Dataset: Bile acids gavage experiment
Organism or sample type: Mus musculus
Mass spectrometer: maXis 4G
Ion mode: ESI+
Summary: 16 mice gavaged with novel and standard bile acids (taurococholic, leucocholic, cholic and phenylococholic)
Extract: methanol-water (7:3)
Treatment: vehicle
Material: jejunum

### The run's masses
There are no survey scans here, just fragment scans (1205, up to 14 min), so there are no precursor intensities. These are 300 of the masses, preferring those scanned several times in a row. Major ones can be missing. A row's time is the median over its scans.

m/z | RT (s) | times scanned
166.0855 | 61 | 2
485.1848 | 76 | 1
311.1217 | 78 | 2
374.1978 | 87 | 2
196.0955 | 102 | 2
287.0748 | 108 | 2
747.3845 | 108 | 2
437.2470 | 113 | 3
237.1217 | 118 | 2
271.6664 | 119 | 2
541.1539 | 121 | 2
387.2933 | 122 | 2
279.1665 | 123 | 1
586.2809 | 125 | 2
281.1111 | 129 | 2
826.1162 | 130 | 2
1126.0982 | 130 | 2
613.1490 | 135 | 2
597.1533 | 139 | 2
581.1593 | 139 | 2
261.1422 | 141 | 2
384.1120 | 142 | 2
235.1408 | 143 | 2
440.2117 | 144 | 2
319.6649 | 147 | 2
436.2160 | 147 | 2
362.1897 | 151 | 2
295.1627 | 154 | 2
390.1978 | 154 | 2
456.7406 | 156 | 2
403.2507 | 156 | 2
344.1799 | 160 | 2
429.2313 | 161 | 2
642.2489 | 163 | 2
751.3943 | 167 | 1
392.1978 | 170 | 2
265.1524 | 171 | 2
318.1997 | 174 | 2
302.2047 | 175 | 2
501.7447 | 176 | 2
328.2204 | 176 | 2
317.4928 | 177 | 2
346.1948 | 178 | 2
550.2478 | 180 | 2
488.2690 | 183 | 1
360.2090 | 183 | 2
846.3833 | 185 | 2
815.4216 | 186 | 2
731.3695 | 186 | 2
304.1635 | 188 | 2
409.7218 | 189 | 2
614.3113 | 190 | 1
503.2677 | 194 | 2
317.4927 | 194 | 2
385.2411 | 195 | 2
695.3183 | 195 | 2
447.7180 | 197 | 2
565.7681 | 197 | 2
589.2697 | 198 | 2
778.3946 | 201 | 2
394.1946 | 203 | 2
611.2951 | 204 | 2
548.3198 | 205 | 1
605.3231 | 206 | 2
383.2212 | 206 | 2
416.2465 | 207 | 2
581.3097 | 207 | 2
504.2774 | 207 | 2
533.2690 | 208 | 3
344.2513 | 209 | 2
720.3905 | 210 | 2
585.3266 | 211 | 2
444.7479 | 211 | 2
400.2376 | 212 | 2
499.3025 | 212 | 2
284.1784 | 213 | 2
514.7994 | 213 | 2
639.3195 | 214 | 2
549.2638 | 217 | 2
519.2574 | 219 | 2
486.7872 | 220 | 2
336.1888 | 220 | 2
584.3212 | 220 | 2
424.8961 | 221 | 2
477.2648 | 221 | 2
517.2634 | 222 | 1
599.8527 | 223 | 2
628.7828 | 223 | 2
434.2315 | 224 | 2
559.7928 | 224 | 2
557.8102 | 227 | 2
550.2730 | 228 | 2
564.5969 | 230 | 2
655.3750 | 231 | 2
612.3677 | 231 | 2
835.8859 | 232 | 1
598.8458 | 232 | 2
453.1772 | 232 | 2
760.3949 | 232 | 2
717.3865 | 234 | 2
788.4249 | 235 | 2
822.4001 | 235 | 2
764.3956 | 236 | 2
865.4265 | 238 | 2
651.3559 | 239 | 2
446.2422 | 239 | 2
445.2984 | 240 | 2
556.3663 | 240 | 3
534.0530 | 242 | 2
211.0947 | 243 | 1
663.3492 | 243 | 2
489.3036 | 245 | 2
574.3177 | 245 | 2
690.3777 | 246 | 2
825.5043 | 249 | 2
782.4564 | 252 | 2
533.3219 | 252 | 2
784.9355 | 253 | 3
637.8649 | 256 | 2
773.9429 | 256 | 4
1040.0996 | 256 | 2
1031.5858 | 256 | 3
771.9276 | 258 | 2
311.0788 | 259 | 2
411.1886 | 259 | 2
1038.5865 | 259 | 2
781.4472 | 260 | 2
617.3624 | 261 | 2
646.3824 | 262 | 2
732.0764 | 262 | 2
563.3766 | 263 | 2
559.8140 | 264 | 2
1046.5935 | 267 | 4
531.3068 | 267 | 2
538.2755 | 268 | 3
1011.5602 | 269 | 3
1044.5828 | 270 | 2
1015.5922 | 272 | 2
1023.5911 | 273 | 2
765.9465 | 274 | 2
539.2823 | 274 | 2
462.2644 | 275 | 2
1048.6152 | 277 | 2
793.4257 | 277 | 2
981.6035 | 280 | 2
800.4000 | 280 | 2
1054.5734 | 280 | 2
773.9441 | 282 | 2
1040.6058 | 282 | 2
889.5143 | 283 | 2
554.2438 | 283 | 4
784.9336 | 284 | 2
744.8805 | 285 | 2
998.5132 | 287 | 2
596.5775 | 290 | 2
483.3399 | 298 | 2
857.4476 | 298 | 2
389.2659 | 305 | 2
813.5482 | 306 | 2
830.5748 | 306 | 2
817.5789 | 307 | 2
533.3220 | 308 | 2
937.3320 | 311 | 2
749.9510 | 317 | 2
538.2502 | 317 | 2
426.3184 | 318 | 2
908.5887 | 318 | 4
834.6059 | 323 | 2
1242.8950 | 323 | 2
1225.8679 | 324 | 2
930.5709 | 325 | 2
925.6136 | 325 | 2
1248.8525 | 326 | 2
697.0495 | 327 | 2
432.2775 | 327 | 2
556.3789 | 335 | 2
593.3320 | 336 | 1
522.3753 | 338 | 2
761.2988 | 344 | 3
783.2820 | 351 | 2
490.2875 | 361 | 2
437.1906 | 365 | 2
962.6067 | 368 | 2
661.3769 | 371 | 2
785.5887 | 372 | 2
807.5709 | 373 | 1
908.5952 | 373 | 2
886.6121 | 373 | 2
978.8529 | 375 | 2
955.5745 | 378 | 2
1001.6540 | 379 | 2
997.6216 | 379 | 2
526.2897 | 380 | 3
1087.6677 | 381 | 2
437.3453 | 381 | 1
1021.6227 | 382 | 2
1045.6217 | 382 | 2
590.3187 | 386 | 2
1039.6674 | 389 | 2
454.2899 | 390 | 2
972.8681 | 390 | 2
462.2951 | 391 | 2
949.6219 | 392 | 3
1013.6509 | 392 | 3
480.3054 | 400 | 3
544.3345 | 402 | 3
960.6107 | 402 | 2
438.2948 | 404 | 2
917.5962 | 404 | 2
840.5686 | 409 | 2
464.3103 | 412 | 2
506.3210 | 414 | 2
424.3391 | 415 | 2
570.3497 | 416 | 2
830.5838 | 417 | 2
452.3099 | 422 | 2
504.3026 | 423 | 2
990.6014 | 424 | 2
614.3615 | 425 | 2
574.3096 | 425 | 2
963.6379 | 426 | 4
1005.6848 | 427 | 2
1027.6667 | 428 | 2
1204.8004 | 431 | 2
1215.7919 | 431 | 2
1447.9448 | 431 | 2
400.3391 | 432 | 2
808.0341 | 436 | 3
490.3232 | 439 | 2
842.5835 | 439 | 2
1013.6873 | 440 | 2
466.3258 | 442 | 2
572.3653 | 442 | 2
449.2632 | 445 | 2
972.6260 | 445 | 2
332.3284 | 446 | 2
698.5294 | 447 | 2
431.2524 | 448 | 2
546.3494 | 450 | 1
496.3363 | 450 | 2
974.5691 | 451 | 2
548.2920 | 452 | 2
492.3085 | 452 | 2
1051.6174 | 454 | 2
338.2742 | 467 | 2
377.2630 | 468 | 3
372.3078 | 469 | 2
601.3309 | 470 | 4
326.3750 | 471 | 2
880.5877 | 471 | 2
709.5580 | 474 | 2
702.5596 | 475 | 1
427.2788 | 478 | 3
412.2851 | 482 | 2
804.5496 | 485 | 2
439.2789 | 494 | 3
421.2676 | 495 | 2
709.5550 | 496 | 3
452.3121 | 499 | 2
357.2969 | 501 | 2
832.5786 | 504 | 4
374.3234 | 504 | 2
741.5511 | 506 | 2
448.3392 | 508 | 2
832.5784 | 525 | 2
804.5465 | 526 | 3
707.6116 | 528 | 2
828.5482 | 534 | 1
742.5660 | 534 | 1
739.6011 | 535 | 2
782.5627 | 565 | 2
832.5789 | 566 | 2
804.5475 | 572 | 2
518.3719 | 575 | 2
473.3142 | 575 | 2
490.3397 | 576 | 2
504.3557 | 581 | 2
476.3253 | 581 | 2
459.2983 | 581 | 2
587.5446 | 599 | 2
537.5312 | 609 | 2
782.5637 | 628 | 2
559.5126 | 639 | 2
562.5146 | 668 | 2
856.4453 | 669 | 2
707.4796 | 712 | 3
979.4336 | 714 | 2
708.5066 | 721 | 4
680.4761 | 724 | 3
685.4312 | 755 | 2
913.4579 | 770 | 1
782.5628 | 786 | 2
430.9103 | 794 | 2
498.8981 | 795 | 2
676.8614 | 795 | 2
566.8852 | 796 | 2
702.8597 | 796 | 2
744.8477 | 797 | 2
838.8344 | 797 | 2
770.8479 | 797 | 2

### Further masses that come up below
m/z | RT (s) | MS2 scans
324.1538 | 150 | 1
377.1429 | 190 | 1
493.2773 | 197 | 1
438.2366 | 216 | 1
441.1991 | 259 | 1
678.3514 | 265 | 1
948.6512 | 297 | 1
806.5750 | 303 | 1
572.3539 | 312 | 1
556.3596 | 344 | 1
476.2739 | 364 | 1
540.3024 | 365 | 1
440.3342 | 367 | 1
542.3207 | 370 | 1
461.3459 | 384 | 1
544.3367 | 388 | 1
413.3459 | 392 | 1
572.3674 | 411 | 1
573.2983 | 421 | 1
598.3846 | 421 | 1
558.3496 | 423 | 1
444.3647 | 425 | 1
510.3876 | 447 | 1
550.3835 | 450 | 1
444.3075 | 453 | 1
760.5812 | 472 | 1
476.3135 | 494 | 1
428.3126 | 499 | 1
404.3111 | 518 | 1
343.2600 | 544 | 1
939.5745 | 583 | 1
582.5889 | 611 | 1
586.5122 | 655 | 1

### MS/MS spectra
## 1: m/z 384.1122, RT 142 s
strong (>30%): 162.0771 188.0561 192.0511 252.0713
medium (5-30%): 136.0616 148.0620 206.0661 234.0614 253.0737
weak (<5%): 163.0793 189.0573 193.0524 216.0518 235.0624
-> [M+H]+, C14H17N5O8, C1(O)C(CO)OC(n2cnc3c(NC(CC(=O)O)C(=O)O)ncnc32)C1O, S-N6-succinyladenosine [level 2].
Peaks:
- 136.0616: C5H6N5+ protonated adenine
- 148.0620: C6H6N5+
- 162.0771: C7H8N5+

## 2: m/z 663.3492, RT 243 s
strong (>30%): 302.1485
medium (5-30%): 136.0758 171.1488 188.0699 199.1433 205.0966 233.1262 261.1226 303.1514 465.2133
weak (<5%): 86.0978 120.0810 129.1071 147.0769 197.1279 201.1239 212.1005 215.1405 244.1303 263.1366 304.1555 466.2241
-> Likely Tynorphin, CC(C)C(N)C(=O)NC(C(=O)NC(Cc1ccc(O)cc1)C(=O)N1CCCC1C(=O)NC(Cc1c[nH]c2ccccc12)C(=O)O)C(C)C or a close isomer (C35H46N6O7, [M+H]+).
Peaks:
- 120.0810: C8H10N+
- 136.0758: C8H10NO+
- 147.0769: C5H11N2O3+
- 171.1488: C9H19N2O+
- 188.0699: C11H10NO2+
- 199.1433: C10H19N2O2+
- 205.0966: C11H13N2O2+
- 261.1226: C14H17N2O3+
- 465.2133: C25H29N4O5+

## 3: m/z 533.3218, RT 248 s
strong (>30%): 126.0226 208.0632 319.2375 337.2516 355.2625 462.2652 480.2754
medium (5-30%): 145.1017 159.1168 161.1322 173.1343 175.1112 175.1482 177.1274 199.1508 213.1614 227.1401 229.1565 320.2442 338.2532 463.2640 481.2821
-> Formula C26H45NO7S, ion [M+NH4]+. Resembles Taurocholic acid (CC(CCC(=O)NCCS(=O)(=O)O)C1CCC2C3C(O)CC4CC(O)CCC4(C)C3CC(O)C12C) but not peak for peak; possibly an isomer.
Peaks:
- 126.0226: C2H8NO3S+
- 145.1017: C11H13+
- 159.1168: C12H15+
- 161.1322: C12H17+
- 199.1508: C12H23S+
- 208.0632: C7H14NO4S+
- 227.1401: C11H19N2O3+
- 319.2375: C19H31N2O2+
- 462.2652: C26H40NO4S+
- 480.2754: C26H42NO5S+

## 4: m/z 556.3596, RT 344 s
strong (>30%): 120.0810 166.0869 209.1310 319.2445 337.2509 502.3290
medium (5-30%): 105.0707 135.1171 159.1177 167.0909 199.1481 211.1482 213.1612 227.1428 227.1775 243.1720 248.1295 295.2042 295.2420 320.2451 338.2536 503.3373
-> Neutral formula C33H49NO6 ([M+H]+); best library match Phe-CA, SMILES CC(CCC(=O)NC(Cc1ccccc1)C(=O)O)C1CCC2C3C(O)CC4CC(O)CCC4(C)C3CC(O)C12C.
Peaks:
- 105.0707: C8H9+
- 120.0810: C8H10N+ phenylalanine immonium
- 166.0869: C9H12NO2+ from *NC(Cc1ccccc1)C(=O)O
- 199.1481: C15H19+
- 211.1482: C16H19+
- 227.1428: C16H19O+
- 295.2042: C21H27O+
- 295.2420: C22H31+
- 337.2509: C24H33O+
- 503.3373: C30H47O6+

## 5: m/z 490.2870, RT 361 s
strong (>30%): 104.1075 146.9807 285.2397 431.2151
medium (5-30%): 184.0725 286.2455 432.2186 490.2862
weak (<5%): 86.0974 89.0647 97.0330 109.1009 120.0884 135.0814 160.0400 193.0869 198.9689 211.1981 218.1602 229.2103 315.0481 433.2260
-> A weak lead: LPC 14:0, C22H46NO7P, [M+Na]+.
Peaks:
- 104.1075: C5H14NO+
- 146.9807: C2H5NaO4P+
- 431.2151: C19H37NaO7P+
- 490.2862: precursor

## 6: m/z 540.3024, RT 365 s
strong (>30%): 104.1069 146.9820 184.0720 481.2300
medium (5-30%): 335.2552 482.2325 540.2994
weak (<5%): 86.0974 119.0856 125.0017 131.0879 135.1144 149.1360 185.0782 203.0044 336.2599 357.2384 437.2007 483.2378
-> Likely the lipid LPC 18:3 (C26H48NO7P, [M+Na]+).
Peaks:
- 104.1069: C5H14NO+
- 146.9820: C2H5NaO4P+
- 335.2552: C19H36NaO3+
- 481.2300: C23H39NaO7P+
- 540.2994: precursor

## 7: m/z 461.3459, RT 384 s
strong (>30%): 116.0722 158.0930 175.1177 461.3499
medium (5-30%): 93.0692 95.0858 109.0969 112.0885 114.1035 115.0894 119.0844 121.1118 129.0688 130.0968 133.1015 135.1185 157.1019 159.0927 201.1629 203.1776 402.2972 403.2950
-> A weak lead: FA 20:4 amide of arginine, C26H44N4O3, [M+H]+.

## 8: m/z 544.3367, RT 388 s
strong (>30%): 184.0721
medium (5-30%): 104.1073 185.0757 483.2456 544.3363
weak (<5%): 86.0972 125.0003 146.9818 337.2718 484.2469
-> Likely the lipid LPC 20:4 (C28H50NO7P, [M+H]+).
Peaks:
- 104.1073: C5H14NO+
- 125.0003: C2H6O4P+
- 544.3363: precursor

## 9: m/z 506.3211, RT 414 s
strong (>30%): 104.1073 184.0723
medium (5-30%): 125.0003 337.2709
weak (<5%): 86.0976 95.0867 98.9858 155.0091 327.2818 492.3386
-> LPC 17:2, C25H48NO7P, [M+H]+; lysophosphatidylcholine by its class-specific fragments.
Peaks:
- 104.1073: C5H14NO+
- 125.0003: C2H6O4P+
- 184.0723: C5H15NO4P+

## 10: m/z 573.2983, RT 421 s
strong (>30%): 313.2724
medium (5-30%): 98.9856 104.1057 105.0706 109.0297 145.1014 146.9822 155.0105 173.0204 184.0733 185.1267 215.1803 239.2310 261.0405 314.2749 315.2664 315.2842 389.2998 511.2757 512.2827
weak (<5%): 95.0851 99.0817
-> Likely the lipid LPI 16:0 (C25H49O12P, [M+H]+).
Peaks:
- 95.0851: C7H11+
- 105.0706: C8H9+
- 145.1014: C11H13+
- 155.0105: C3H8O5P+
- 173.0204: C3H10O6P+
- 215.1803: C16H23+
- 261.0405: C13H9O6+
- 313.2724: C19H37O3+
- 315.2664: C22H35O+

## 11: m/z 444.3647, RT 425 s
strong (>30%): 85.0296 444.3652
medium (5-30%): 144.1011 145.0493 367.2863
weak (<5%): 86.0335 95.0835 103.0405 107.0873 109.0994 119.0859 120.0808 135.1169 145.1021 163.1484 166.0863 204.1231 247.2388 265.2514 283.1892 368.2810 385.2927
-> Fragments are those of a acylcarnitine. Mass fits CAR 18:0;O, C25H49NO5, as [M+H]+.
Peaks:
- 119.0859: C9H11+
- 120.0808: C8H10N+
- 135.1169: C10H15+
- 144.1011: C7H14NO2+
- 145.0493: C6H9O4+
- 265.2514: C18H33O+
- 385.2927: C22H41O5+
- 444.3652: precursor

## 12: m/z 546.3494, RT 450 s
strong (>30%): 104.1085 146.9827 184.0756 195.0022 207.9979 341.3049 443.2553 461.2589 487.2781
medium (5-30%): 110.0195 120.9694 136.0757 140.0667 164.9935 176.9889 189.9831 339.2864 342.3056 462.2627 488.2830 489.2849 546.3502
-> A weak lead: LPC 18:0 or its isomer PC O-18:0, C26H54NO7P, [M+Na]+.
Peaks:
- 136.0757: C8H10NO+
- 184.0756: C12H10NO+
- 195.0022: C3H9NaO6P+
- 207.9979: C3H8NNaO6P+
- 339.2864: C19H40NaO3+
- 341.3049: C21H41O3+
- 487.2781: C23H45NaO7P+
- 546.3502: precursor

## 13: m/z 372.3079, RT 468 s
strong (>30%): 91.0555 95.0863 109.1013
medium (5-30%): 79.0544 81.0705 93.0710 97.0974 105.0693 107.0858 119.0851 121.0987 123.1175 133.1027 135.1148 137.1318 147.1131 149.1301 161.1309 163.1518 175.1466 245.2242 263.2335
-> Likely the lipid MG 18:2 (C21H38O4, [M+NH4]+).
Peaks:
- 79.0544: C6H7+
- 81.0705: C6H9+
- 95.0863: C7H11+
- 105.0693: C8H9+
- 107.0858: C8H11+
- 109.1013: C8H13+
- 119.0851: C9H11+
- 123.1175: C9H15+
- 137.1318: C10H17+

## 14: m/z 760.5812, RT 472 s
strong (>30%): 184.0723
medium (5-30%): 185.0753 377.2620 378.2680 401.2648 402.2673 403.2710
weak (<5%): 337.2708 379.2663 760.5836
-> Lipid: PC 34:1 (C42H82NO8P, [M+H]+).
Peaks:
- 184.0723: C5H15NO4P+
- 401.2648: C18H42O7P+
- 760.5836: precursor

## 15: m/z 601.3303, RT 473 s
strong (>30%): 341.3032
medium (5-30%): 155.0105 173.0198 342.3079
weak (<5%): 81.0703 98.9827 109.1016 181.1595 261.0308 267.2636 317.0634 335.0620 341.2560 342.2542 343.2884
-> Likely the lipid LPI 18:0 (C27H53O12P, [M+H]+).
Peaks:
- 155.0105: C3H8O5P+
- 341.3032: C21H41O3+

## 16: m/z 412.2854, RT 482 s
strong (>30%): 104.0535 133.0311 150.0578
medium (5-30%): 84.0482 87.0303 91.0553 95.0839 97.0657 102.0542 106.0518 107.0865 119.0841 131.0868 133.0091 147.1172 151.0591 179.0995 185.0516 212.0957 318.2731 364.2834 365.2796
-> Likely the lipid FA 18:2 amide of methionine (C23H41NO3S, [M+H]+). This scan alone may not settle the call.
Peaks:
- 97.0657: C6H9O+
- 102.0542: C4H8NO2+
- 104.0535: C4H10NS+
- 133.0311: C5H9O2S+
- 147.1172: C11H15+
- 150.0578: C5H12NO2S+
- 364.2834: C22H38NO3+

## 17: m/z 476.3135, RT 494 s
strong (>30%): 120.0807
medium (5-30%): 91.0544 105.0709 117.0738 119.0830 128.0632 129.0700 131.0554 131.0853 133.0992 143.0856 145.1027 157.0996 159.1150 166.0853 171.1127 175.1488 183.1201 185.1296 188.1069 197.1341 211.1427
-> Likely the lipid FA 22:6 amide of phenylalanine (C31H41NO3, [M+H]+). This scan alone may not settle the call.
Peaks:
- 91.0544: C7H7+
- 120.0807: C8H10N+
- 129.0700: C10H9+
- 131.0853: C10H11+
- 143.0856: C11H11+
- 166.0853: C9H12NO2+
- 175.1488: C13H19+
- 188.1069: C12H14NO+

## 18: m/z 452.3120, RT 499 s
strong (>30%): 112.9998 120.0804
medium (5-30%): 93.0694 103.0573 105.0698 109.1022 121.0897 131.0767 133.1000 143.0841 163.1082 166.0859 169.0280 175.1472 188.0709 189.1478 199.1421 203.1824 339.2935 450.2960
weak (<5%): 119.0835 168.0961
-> A weak lead: FA 20:4 amide of phenylalanine, C29H41NO3, [M+H]+.
Peaks:
- 93.0694: C7H9+
- 105.0698: C8H9+
- 120.0804: C8H10N+
- 166.0859: C9H12NO2+
- 175.1472: C13H19+
- 188.0709: C11H10NO2+
- 189.1478: C10H21O3+
- 339.2935: C24H37N+•

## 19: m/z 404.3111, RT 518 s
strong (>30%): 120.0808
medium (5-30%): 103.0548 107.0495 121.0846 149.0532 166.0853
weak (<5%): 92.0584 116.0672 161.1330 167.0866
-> Likely Phe-C16:0, CCCCCCCCCCCCCCCC(=O)NC(Cc1ccccc1)C(=O)O or a close isomer (C25H41NO3, [M+H]+). Likely class: Carboxylic acids and derivatives.
Peaks:
- 103.0548: C8H7+
- 107.0495: C7H7O+
- 120.0808: C8H10N+
- 161.1330: C12H17+
- 166.0853: C9H12NO2+

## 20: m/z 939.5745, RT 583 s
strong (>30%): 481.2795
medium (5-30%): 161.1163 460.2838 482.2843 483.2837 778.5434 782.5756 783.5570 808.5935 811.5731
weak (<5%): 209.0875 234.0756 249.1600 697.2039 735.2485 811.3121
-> [2M+Na]+ of C28H43O3P; best candidate, uncertain: bis(2,4-ditert-butylphenyl) hydrogen phosphite, CC(C)(C)c1ccc(OP(O)Oc2ccc(C(C)(C)C)cc2C(C)(C)C)c(C(C)(C)C)c1. This ion alone may not settle the call.
Peaks:
- 161.1163: C8H17O3+

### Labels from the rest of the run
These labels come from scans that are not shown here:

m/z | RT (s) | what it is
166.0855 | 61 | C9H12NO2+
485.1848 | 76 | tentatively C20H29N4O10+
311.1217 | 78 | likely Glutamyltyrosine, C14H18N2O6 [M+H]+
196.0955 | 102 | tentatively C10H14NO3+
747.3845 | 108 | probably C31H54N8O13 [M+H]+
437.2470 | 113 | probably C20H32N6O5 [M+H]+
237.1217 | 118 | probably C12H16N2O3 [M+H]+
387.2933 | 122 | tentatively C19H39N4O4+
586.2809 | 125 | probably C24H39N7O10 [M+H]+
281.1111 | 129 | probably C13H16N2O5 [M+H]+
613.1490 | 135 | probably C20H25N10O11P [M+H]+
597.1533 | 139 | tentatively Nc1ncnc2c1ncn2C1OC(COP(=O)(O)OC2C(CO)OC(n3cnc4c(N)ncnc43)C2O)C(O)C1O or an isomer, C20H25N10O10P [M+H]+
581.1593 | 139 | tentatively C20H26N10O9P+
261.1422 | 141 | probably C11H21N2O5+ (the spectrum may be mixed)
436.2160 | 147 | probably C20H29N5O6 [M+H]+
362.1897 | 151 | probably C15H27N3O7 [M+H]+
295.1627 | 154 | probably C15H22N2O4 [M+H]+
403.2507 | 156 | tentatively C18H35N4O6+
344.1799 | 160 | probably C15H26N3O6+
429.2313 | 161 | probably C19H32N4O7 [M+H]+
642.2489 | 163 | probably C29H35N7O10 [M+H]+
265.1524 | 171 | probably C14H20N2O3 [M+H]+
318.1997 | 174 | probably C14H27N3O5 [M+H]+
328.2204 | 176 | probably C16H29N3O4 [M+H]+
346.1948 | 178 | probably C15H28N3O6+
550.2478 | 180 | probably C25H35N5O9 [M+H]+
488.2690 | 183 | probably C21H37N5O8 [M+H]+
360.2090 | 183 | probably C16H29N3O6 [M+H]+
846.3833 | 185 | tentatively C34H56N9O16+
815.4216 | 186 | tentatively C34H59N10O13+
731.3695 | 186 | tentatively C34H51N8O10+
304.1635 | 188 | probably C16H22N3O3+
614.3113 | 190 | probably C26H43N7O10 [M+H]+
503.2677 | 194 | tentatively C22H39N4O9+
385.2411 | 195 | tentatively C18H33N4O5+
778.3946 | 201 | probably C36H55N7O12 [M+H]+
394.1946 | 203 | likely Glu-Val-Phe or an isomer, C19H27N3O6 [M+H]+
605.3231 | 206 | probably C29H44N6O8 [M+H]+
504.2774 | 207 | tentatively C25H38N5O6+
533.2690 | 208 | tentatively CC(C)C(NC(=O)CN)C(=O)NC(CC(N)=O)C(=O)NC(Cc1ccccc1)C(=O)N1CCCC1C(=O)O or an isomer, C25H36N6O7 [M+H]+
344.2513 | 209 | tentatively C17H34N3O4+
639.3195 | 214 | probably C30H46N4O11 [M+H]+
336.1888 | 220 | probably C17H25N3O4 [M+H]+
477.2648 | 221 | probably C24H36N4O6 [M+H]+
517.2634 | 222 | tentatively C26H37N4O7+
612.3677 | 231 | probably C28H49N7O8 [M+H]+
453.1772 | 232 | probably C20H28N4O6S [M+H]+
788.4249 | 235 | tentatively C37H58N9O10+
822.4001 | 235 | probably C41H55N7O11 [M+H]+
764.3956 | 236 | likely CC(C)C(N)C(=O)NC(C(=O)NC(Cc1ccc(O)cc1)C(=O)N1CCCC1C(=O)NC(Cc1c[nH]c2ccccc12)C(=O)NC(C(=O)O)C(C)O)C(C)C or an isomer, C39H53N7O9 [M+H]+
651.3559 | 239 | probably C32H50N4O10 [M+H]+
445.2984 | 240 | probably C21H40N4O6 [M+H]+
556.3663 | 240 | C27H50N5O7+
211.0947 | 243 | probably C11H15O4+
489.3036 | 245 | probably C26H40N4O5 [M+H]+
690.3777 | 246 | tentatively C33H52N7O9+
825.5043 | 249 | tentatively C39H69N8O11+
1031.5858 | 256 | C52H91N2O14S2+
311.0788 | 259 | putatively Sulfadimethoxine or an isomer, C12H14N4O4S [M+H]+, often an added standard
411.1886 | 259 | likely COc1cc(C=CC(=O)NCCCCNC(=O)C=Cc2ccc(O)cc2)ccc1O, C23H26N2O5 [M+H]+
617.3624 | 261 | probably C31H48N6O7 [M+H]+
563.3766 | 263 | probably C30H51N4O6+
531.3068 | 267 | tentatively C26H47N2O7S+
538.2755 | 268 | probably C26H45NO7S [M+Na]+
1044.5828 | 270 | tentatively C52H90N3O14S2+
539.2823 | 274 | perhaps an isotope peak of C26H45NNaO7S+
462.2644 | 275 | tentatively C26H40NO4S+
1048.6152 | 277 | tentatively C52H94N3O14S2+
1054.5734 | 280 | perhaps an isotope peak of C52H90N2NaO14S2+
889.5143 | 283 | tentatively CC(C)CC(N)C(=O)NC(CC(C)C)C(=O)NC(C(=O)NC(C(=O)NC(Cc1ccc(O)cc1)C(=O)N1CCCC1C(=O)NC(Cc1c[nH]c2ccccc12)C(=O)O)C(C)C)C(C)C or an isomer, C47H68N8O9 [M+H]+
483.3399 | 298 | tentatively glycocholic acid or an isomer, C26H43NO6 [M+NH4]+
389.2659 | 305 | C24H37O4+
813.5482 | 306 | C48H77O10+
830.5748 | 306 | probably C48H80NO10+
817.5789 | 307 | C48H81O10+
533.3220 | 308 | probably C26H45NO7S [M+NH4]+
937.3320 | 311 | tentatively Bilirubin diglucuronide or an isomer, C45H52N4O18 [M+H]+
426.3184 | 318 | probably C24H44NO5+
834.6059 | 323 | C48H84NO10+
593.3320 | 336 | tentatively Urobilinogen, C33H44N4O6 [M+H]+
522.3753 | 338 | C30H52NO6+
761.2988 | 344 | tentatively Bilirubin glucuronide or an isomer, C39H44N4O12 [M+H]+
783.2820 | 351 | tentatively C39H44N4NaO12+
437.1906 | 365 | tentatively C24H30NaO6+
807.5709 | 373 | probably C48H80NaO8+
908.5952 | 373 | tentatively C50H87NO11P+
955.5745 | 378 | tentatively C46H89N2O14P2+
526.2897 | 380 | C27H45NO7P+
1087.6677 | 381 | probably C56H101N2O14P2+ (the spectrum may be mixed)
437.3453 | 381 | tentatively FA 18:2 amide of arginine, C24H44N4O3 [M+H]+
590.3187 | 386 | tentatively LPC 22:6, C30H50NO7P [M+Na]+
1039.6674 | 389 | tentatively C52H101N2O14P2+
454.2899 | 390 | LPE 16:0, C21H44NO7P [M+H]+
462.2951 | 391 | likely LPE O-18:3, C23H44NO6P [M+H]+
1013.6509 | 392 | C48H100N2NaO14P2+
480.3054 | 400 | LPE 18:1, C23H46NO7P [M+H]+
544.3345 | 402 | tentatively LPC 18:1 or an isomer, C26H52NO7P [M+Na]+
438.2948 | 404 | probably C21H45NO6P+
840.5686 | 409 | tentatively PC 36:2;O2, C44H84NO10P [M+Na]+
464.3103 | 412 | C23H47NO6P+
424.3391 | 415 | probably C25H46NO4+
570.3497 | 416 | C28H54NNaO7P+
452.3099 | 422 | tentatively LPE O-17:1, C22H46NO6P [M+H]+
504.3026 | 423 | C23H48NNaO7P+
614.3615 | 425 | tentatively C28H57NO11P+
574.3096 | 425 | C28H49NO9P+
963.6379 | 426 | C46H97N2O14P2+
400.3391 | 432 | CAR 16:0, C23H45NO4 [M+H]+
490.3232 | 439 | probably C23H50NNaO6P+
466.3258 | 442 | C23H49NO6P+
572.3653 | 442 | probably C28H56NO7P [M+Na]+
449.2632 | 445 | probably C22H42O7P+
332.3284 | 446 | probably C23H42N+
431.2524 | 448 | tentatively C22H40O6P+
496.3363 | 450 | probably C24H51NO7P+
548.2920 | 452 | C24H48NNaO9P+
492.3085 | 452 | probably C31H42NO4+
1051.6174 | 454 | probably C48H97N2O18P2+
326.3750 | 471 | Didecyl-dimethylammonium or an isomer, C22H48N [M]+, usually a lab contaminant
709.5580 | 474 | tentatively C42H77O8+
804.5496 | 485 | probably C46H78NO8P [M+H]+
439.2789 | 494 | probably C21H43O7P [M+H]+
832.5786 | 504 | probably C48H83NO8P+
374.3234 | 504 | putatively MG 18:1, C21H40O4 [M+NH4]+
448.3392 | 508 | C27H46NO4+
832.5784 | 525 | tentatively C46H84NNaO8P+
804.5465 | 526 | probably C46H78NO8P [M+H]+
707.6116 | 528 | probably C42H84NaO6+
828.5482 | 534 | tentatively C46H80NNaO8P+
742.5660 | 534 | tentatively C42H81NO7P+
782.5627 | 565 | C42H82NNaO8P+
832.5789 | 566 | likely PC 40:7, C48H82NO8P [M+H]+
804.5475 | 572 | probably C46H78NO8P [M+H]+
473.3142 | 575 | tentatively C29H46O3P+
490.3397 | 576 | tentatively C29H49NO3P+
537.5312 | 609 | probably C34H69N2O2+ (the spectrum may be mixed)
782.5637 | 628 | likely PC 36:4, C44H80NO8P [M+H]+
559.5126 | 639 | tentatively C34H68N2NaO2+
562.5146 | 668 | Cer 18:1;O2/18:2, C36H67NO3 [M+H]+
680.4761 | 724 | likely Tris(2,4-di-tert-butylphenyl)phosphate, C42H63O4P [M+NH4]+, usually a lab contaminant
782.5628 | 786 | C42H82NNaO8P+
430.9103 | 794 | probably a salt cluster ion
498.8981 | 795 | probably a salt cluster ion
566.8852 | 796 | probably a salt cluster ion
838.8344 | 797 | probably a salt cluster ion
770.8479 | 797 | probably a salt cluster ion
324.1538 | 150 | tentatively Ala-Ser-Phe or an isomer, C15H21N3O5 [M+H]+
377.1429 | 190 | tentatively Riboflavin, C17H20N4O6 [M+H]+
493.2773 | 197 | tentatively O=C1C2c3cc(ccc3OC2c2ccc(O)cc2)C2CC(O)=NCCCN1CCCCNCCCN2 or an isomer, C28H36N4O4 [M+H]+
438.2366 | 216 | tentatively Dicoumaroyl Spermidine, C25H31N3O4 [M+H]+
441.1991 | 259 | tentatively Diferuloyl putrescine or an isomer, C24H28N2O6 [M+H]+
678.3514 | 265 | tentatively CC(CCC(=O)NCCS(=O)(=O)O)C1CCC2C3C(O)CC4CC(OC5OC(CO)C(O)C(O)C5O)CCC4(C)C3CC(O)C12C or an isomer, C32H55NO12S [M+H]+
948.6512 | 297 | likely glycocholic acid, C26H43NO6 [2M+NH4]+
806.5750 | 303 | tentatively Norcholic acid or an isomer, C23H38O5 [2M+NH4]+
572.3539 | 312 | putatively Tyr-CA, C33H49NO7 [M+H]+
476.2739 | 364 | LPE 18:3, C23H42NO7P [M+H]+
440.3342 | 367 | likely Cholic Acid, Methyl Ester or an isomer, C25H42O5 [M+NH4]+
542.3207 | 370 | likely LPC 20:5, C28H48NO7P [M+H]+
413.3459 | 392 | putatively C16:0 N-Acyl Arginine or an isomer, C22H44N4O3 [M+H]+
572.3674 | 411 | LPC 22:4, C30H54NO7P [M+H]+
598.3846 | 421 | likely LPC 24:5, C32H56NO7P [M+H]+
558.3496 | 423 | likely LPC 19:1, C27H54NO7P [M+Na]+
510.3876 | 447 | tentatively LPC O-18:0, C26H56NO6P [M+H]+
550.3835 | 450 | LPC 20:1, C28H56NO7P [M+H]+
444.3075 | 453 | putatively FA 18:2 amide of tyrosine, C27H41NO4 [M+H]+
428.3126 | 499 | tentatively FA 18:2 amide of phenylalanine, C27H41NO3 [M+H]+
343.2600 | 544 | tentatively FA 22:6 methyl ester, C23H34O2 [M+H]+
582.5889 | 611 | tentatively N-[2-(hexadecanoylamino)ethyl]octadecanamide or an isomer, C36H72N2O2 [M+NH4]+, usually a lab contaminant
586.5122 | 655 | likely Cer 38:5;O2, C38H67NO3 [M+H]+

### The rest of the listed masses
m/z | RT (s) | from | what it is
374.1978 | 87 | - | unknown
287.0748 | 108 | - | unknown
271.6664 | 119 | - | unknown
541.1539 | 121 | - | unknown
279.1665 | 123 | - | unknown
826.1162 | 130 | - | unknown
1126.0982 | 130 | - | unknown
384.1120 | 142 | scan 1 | putatively S-N6-succinyladenosine, C14H17N5O8 [M+H]+
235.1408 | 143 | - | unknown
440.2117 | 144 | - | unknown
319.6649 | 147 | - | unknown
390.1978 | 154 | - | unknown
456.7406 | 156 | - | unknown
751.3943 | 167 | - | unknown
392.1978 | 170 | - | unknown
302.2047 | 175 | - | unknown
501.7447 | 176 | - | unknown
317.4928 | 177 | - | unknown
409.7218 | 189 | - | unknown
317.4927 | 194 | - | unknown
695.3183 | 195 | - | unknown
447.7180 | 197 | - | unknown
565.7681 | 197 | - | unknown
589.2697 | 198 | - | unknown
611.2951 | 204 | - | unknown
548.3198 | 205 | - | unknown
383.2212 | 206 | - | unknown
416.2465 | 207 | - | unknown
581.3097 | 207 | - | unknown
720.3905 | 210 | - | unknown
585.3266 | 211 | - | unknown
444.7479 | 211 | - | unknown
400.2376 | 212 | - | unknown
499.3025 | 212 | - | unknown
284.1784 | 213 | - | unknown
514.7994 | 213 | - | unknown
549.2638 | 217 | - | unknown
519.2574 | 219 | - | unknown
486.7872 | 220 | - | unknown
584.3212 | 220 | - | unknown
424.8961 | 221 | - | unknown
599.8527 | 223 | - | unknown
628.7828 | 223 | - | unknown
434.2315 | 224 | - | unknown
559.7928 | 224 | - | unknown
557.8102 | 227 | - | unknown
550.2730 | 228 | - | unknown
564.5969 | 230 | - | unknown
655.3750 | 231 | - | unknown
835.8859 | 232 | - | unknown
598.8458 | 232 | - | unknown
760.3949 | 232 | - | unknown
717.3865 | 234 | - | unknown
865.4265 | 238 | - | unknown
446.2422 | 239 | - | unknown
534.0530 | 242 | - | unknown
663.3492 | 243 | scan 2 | likely Tynorphin or an isomer, C35H46N6O7 [M+H]+
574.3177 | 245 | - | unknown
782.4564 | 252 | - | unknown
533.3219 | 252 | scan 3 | tentatively Taurocholic acid or an isomer, C26H45NO7S [M+NH4]+
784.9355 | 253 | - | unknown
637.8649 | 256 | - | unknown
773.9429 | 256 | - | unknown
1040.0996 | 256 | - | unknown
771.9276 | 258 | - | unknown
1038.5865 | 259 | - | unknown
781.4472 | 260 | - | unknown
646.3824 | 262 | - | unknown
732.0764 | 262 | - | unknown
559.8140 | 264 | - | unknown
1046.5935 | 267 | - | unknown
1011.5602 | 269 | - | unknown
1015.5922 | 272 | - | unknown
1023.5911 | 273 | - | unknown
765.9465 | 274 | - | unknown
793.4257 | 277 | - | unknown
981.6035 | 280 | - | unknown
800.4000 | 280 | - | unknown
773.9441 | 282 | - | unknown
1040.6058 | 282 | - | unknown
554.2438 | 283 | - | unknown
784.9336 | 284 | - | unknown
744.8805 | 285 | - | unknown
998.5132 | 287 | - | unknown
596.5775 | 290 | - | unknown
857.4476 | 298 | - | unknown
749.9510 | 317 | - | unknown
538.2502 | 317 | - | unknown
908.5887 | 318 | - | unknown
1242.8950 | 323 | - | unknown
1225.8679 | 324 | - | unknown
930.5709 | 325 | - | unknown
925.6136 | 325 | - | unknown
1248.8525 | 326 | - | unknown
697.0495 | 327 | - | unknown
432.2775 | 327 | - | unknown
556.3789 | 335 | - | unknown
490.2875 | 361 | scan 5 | tentatively LPC 14:0, C22H46NO7P [M+Na]+
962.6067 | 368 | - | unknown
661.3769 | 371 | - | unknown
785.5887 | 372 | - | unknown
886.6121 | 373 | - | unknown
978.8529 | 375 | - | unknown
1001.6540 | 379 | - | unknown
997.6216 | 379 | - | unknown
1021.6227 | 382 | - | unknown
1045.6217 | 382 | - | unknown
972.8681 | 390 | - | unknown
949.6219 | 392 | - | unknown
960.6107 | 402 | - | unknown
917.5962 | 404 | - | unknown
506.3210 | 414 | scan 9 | LPC 17:2, C25H48NO7P [M+H]+
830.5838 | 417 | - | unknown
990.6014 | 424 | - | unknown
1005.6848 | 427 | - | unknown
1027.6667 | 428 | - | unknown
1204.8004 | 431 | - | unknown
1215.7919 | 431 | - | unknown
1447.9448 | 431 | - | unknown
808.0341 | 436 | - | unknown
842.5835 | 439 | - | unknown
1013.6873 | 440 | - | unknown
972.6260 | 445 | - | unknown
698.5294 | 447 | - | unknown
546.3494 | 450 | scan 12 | tentatively LPC 18:0 or its isomer PC O-18:0, C26H54NO7P [M+Na]+
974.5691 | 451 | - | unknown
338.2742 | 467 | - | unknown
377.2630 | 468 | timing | probably [M+Na]+ of the molecule that gives 372.3078 (likely MG 18:2)
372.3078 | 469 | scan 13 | likely MG 18:2, C21H38O4 [M+NH4]+
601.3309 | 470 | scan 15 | likely LPI 18:0, C27H53O12P [M+H]+
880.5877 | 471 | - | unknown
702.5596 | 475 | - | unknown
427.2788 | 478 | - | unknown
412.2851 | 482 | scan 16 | likely FA 18:2 amide of methionine, C23H41NO3S [M+H]+
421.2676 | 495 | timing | probably [M+H-H2O]+ of the molecule that gives 439.2789 (C21H43O7P)
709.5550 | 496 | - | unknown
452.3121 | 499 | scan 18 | tentatively FA 20:4 amide of phenylalanine, C29H41NO3 [M+H]+
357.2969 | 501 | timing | probably [M+H]+ of the molecule that gives 374.3234 (putatively MG 18:1)
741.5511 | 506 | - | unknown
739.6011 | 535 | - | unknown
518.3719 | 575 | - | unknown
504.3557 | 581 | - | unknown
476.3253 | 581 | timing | probably [M+NH4]+ of the molecule that gives 939.5745 (C28H43O3P), usually a lab contaminant
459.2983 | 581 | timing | probably [M+H]+ of the molecule that gives 939.5745 (C28H43O3P), usually a lab contaminant
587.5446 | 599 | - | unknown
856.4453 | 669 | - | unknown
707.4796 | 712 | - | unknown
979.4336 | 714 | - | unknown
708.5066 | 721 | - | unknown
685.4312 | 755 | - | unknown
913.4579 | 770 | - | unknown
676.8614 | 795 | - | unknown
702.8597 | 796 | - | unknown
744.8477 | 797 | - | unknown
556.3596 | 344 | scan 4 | putatively Phe-CA, C33H49NO6 [M+H]+
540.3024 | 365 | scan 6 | likely LPC 18:3, C26H48NO7P [M+Na]+
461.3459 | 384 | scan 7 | tentatively FA 20:4 amide of arginine, C26H44N4O3 [M+H]+
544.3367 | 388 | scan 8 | likely LPC 20:4, C28H50NO7P [M+H]+
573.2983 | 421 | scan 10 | likely LPI 16:0, C25H49O12P [M+H]+
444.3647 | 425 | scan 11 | CAR 18:0;O, C25H49NO5 [M+H]+
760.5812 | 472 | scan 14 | PC 34:1, C42H82NO8P [M+H]+
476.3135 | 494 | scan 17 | likely FA 22:6 amide of phenylalanine, C31H41NO3 [M+H]+
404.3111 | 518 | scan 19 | likely Phe-C16:0 or an isomer, C25H41NO3 [M+H]+
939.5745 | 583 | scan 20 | tentatively bis(2,4-ditert-butylphenyl) hydrogen phosphite, C28H43O3P [2M+Na]+, usually a lab contaminant

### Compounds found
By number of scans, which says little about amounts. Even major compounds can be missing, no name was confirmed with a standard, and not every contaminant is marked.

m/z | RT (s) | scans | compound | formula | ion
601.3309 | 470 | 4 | likely LPI 18:0 | C27H53O12P | [M+H]+
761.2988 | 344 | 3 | tentatively Bilirubin glucuronide or an isomer | C39H44N4O12 | [M+H]+
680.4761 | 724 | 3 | likely Tris(2,4-di-tert-butylphenyl)phosphate, usually a lab contaminant | C42H63O4P | [M+NH4]+
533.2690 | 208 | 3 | tentatively CC(C)C(NC(=O)CN)C(=O)NC(CC(N)=O)C(=O)NC(Cc1ccccc1)C(=O)N1CCCC1C(=O)O or an isomer | C25H36N6O7 | [M+H]+
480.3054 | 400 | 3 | LPE 18:1 | C23H46NO7P | [M+H]+
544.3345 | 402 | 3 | tentatively LPC 18:1 or an isomer | C26H52NO7P | [M+Na]+
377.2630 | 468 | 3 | likely MG 18:2 | C21H38O4 | probably [M+Na]+
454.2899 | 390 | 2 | LPE 16:0 | C21H44NO7P | [M+H]+
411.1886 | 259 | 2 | likely COc1cc(C=CC(=O)NCCCCNC(=O)C=Cc2ccc(O)cc2)ccc1O | C23H26N2O5 | [M+H]+
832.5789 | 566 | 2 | likely PC 40:7 | C48H82NO8P | [M+H]+
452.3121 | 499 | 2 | tentatively FA 20:4 amide of phenylalanine | C29H41NO3 | [M+H]+
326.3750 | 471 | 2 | Didecyl-dimethylammonium or an isomer, usually a lab contaminant | C22H48N | [M]+
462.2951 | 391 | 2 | likely LPE O-18:3 | C23H44NO6P | [M+H]+
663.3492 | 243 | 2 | likely Tynorphin or an isomer | C35H46N6O7 | [M+H]+
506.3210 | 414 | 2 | LPC 17:2 | C25H48NO7P | [M+H]+
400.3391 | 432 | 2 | CAR 16:0 | C23H45NO4 | [M+H]+
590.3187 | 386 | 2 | tentatively LPC 22:6 | C30H50NO7P | [M+Na]+
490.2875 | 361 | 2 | tentatively LPC 14:0 | C22H46NO7P | [M+Na]+
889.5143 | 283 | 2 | tentatively CC(C)CC(N)C(=O)NC(CC(C)C)C(=O)NC(C(=O)NC(C(=O)NC(Cc1ccc(O)cc1)C(=O)N1CCCC1C(=O)NC(Cc1c[nH]c2ccccc12)C(=O)O)C(C)C)C(C)C or an isomer | C47H68N8O9 | [M+H]+
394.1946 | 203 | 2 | likely Glu-Val-Phe or an isomer | C19H27N3O6 | [M+H]+
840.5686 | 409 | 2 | tentatively PC 36:2;O2 | C44H84NO10P | [M+Na]+
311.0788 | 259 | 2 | putatively Sulfadimethoxine or an isomer, often an added standard | C12H14N4O4S | [M+H]+
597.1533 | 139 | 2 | tentatively Nc1ncnc2c1ncn2C1OC(COP(=O)(O)OC2C(CO)OC(n3cnc4c(N)ncnc43)C2O)C(O)C1O or an isomer | C20H25N10O10P | [M+H]+
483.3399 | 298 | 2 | tentatively glycocholic acid or an isomer | C26H43NO6 | [M+NH4]+
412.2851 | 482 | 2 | likely FA 18:2 amide of methionine | C23H41NO3S | [M+H]+
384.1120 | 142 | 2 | putatively S-N6-succinyladenosine | C14H17N5O8 | [M+H]+
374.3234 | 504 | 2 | putatively MG 18:1 | C21H40O4 | [M+NH4]+
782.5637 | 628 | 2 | likely PC 36:4 | C44H80NO8P | [M+H]+
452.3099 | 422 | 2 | tentatively LPE O-17:1 | C22H46NO6P | [M+H]+
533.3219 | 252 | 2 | tentatively Taurocholic acid or an isomer | C26H45NO7S | [M+NH4]+
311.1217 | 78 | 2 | likely Glutamyltyrosine | C14H18N2O6 | [M+H]+
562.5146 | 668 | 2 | Cer 18:1;O2/18:2 | C36H67NO3 | [M+H]+
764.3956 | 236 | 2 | likely CC(C)C(N)C(=O)NC(C(=O)NC(Cc1ccc(O)cc1)C(=O)N1CCCC1C(=O)NC(Cc1c[nH]c2ccccc12)C(=O)NC(C(=O)O)C(C)O)C(C)C or an isomer | C39H53N7O9 | [M+H]+
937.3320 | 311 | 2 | tentatively Bilirubin diglucuronide or an isomer | C45H52N4O18 | [M+H]+
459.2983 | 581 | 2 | tentatively bis(2,4-ditert-butylphenyl) hydrogen phosphite, usually a lab contaminant | C28H43O3P | probably [M+H]+
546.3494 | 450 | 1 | tentatively LPC 18:0 or its isomer PC O-18:0 | C26H54NO7P | [M+Na]+
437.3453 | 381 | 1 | tentatively FA 18:2 amide of arginine | C24H44N4O3 | [M+H]+
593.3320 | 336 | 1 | tentatively Urobilinogen | C33H44N4O6 | [M+H]+
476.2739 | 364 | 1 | LPE 18:3 | C23H42NO7P | [M+H]+
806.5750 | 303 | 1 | tentatively Norcholic acid or an isomer | C23H38O5 | [2M+NH4]+
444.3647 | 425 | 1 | CAR 18:0;O | C25H49NO5 | [M+H]+
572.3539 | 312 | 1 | putatively Tyr-CA | C33H49NO7 | [M+H]+
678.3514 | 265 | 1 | tentatively CC(CCC(=O)NCCS(=O)(=O)O)C1CCC2C3C(O)CC4CC(OC5OC(CO)C(O)C(O)C5O)CCC4(C)C3CC(O)C12C or an isomer | C32H55NO12S | [M+H]+
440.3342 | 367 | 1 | likely Cholic Acid, Methyl Ester or an isomer | C25H42O5 | [M+NH4]+
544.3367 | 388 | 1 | likely LPC 20:4 | C28H50NO7P | [M+H]+
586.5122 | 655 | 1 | likely Cer 38:5;O2 | C38H67NO3 | [M+H]+
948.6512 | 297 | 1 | likely glycocholic acid | C26H43NO6 | [2M+NH4]+
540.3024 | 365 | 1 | likely LPC 18:3 | C26H48NO7P | [M+Na]+
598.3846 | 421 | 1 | likely LPC 24:5 | C32H56NO7P | [M+H]+
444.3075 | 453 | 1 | putatively FA 18:2 amide of tyrosine | C27H41NO4 | [M+H]+
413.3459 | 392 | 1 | putatively C16:0 N-Acyl Arginine or an isomer | C22H44N4O3 | [M+H]+
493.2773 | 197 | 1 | tentatively O=C1C2c3cc(ccc3OC2c2ccc(O)cc2)C2CC(O)=NCCCN1CCCCNCCCN2 or an isomer | C28H36N4O4 | [M+H]+
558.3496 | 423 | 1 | likely LPC 19:1 | C27H54NO7P | [M+Na]+
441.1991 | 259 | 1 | tentatively Diferuloyl putrescine or an isomer | C24H28N2O6 | [M+H]+
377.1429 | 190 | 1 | tentatively Riboflavin | C17H20N4O6 | [M+H]+
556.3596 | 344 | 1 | putatively Phe-CA | C33H49NO6 | [M+H]+
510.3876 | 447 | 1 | tentatively LPC O-18:0 | C26H56NO6P | [M+H]+
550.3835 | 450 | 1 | LPC 20:1 | C28H56NO7P | [M+H]+
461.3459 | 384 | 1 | tentatively FA 20:4 amide of arginine | C26H44N4O3 | [M+H]+
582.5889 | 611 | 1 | tentatively N-[2-(hexadecanoylamino)ethyl]octadecanamide or an isomer, usually a lab contaminant | C36H72N2O2 | [M+NH4]+
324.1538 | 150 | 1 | tentatively Ala-Ser-Phe or an isomer | C15H21N3O5 | [M+H]+
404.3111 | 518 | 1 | likely Phe-C16:0 or an isomer | C25H41NO3 | [M+H]+
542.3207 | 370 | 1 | likely LPC 20:5 | C28H48NO7P | [M+H]+
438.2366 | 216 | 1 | tentatively Dicoumaroyl Spermidine | C25H31N3O4 | [M+H]+
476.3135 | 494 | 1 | likely FA 22:6 amide of phenylalanine | C31H41NO3 | [M+H]+
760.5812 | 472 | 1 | PC 34:1 | C42H82NO8P | [M+H]+
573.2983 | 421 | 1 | likely LPI 16:0 | C25H49O12P | [M+H]+
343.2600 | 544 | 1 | tentatively FA 22:6 methyl ester | C23H34O2 | [M+H]+
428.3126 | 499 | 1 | tentatively FA 18:2 amide of phenylalanine | C27H41NO3 | [M+H]+
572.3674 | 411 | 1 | LPC 22:4 | C30H54NO7P | [M+H]+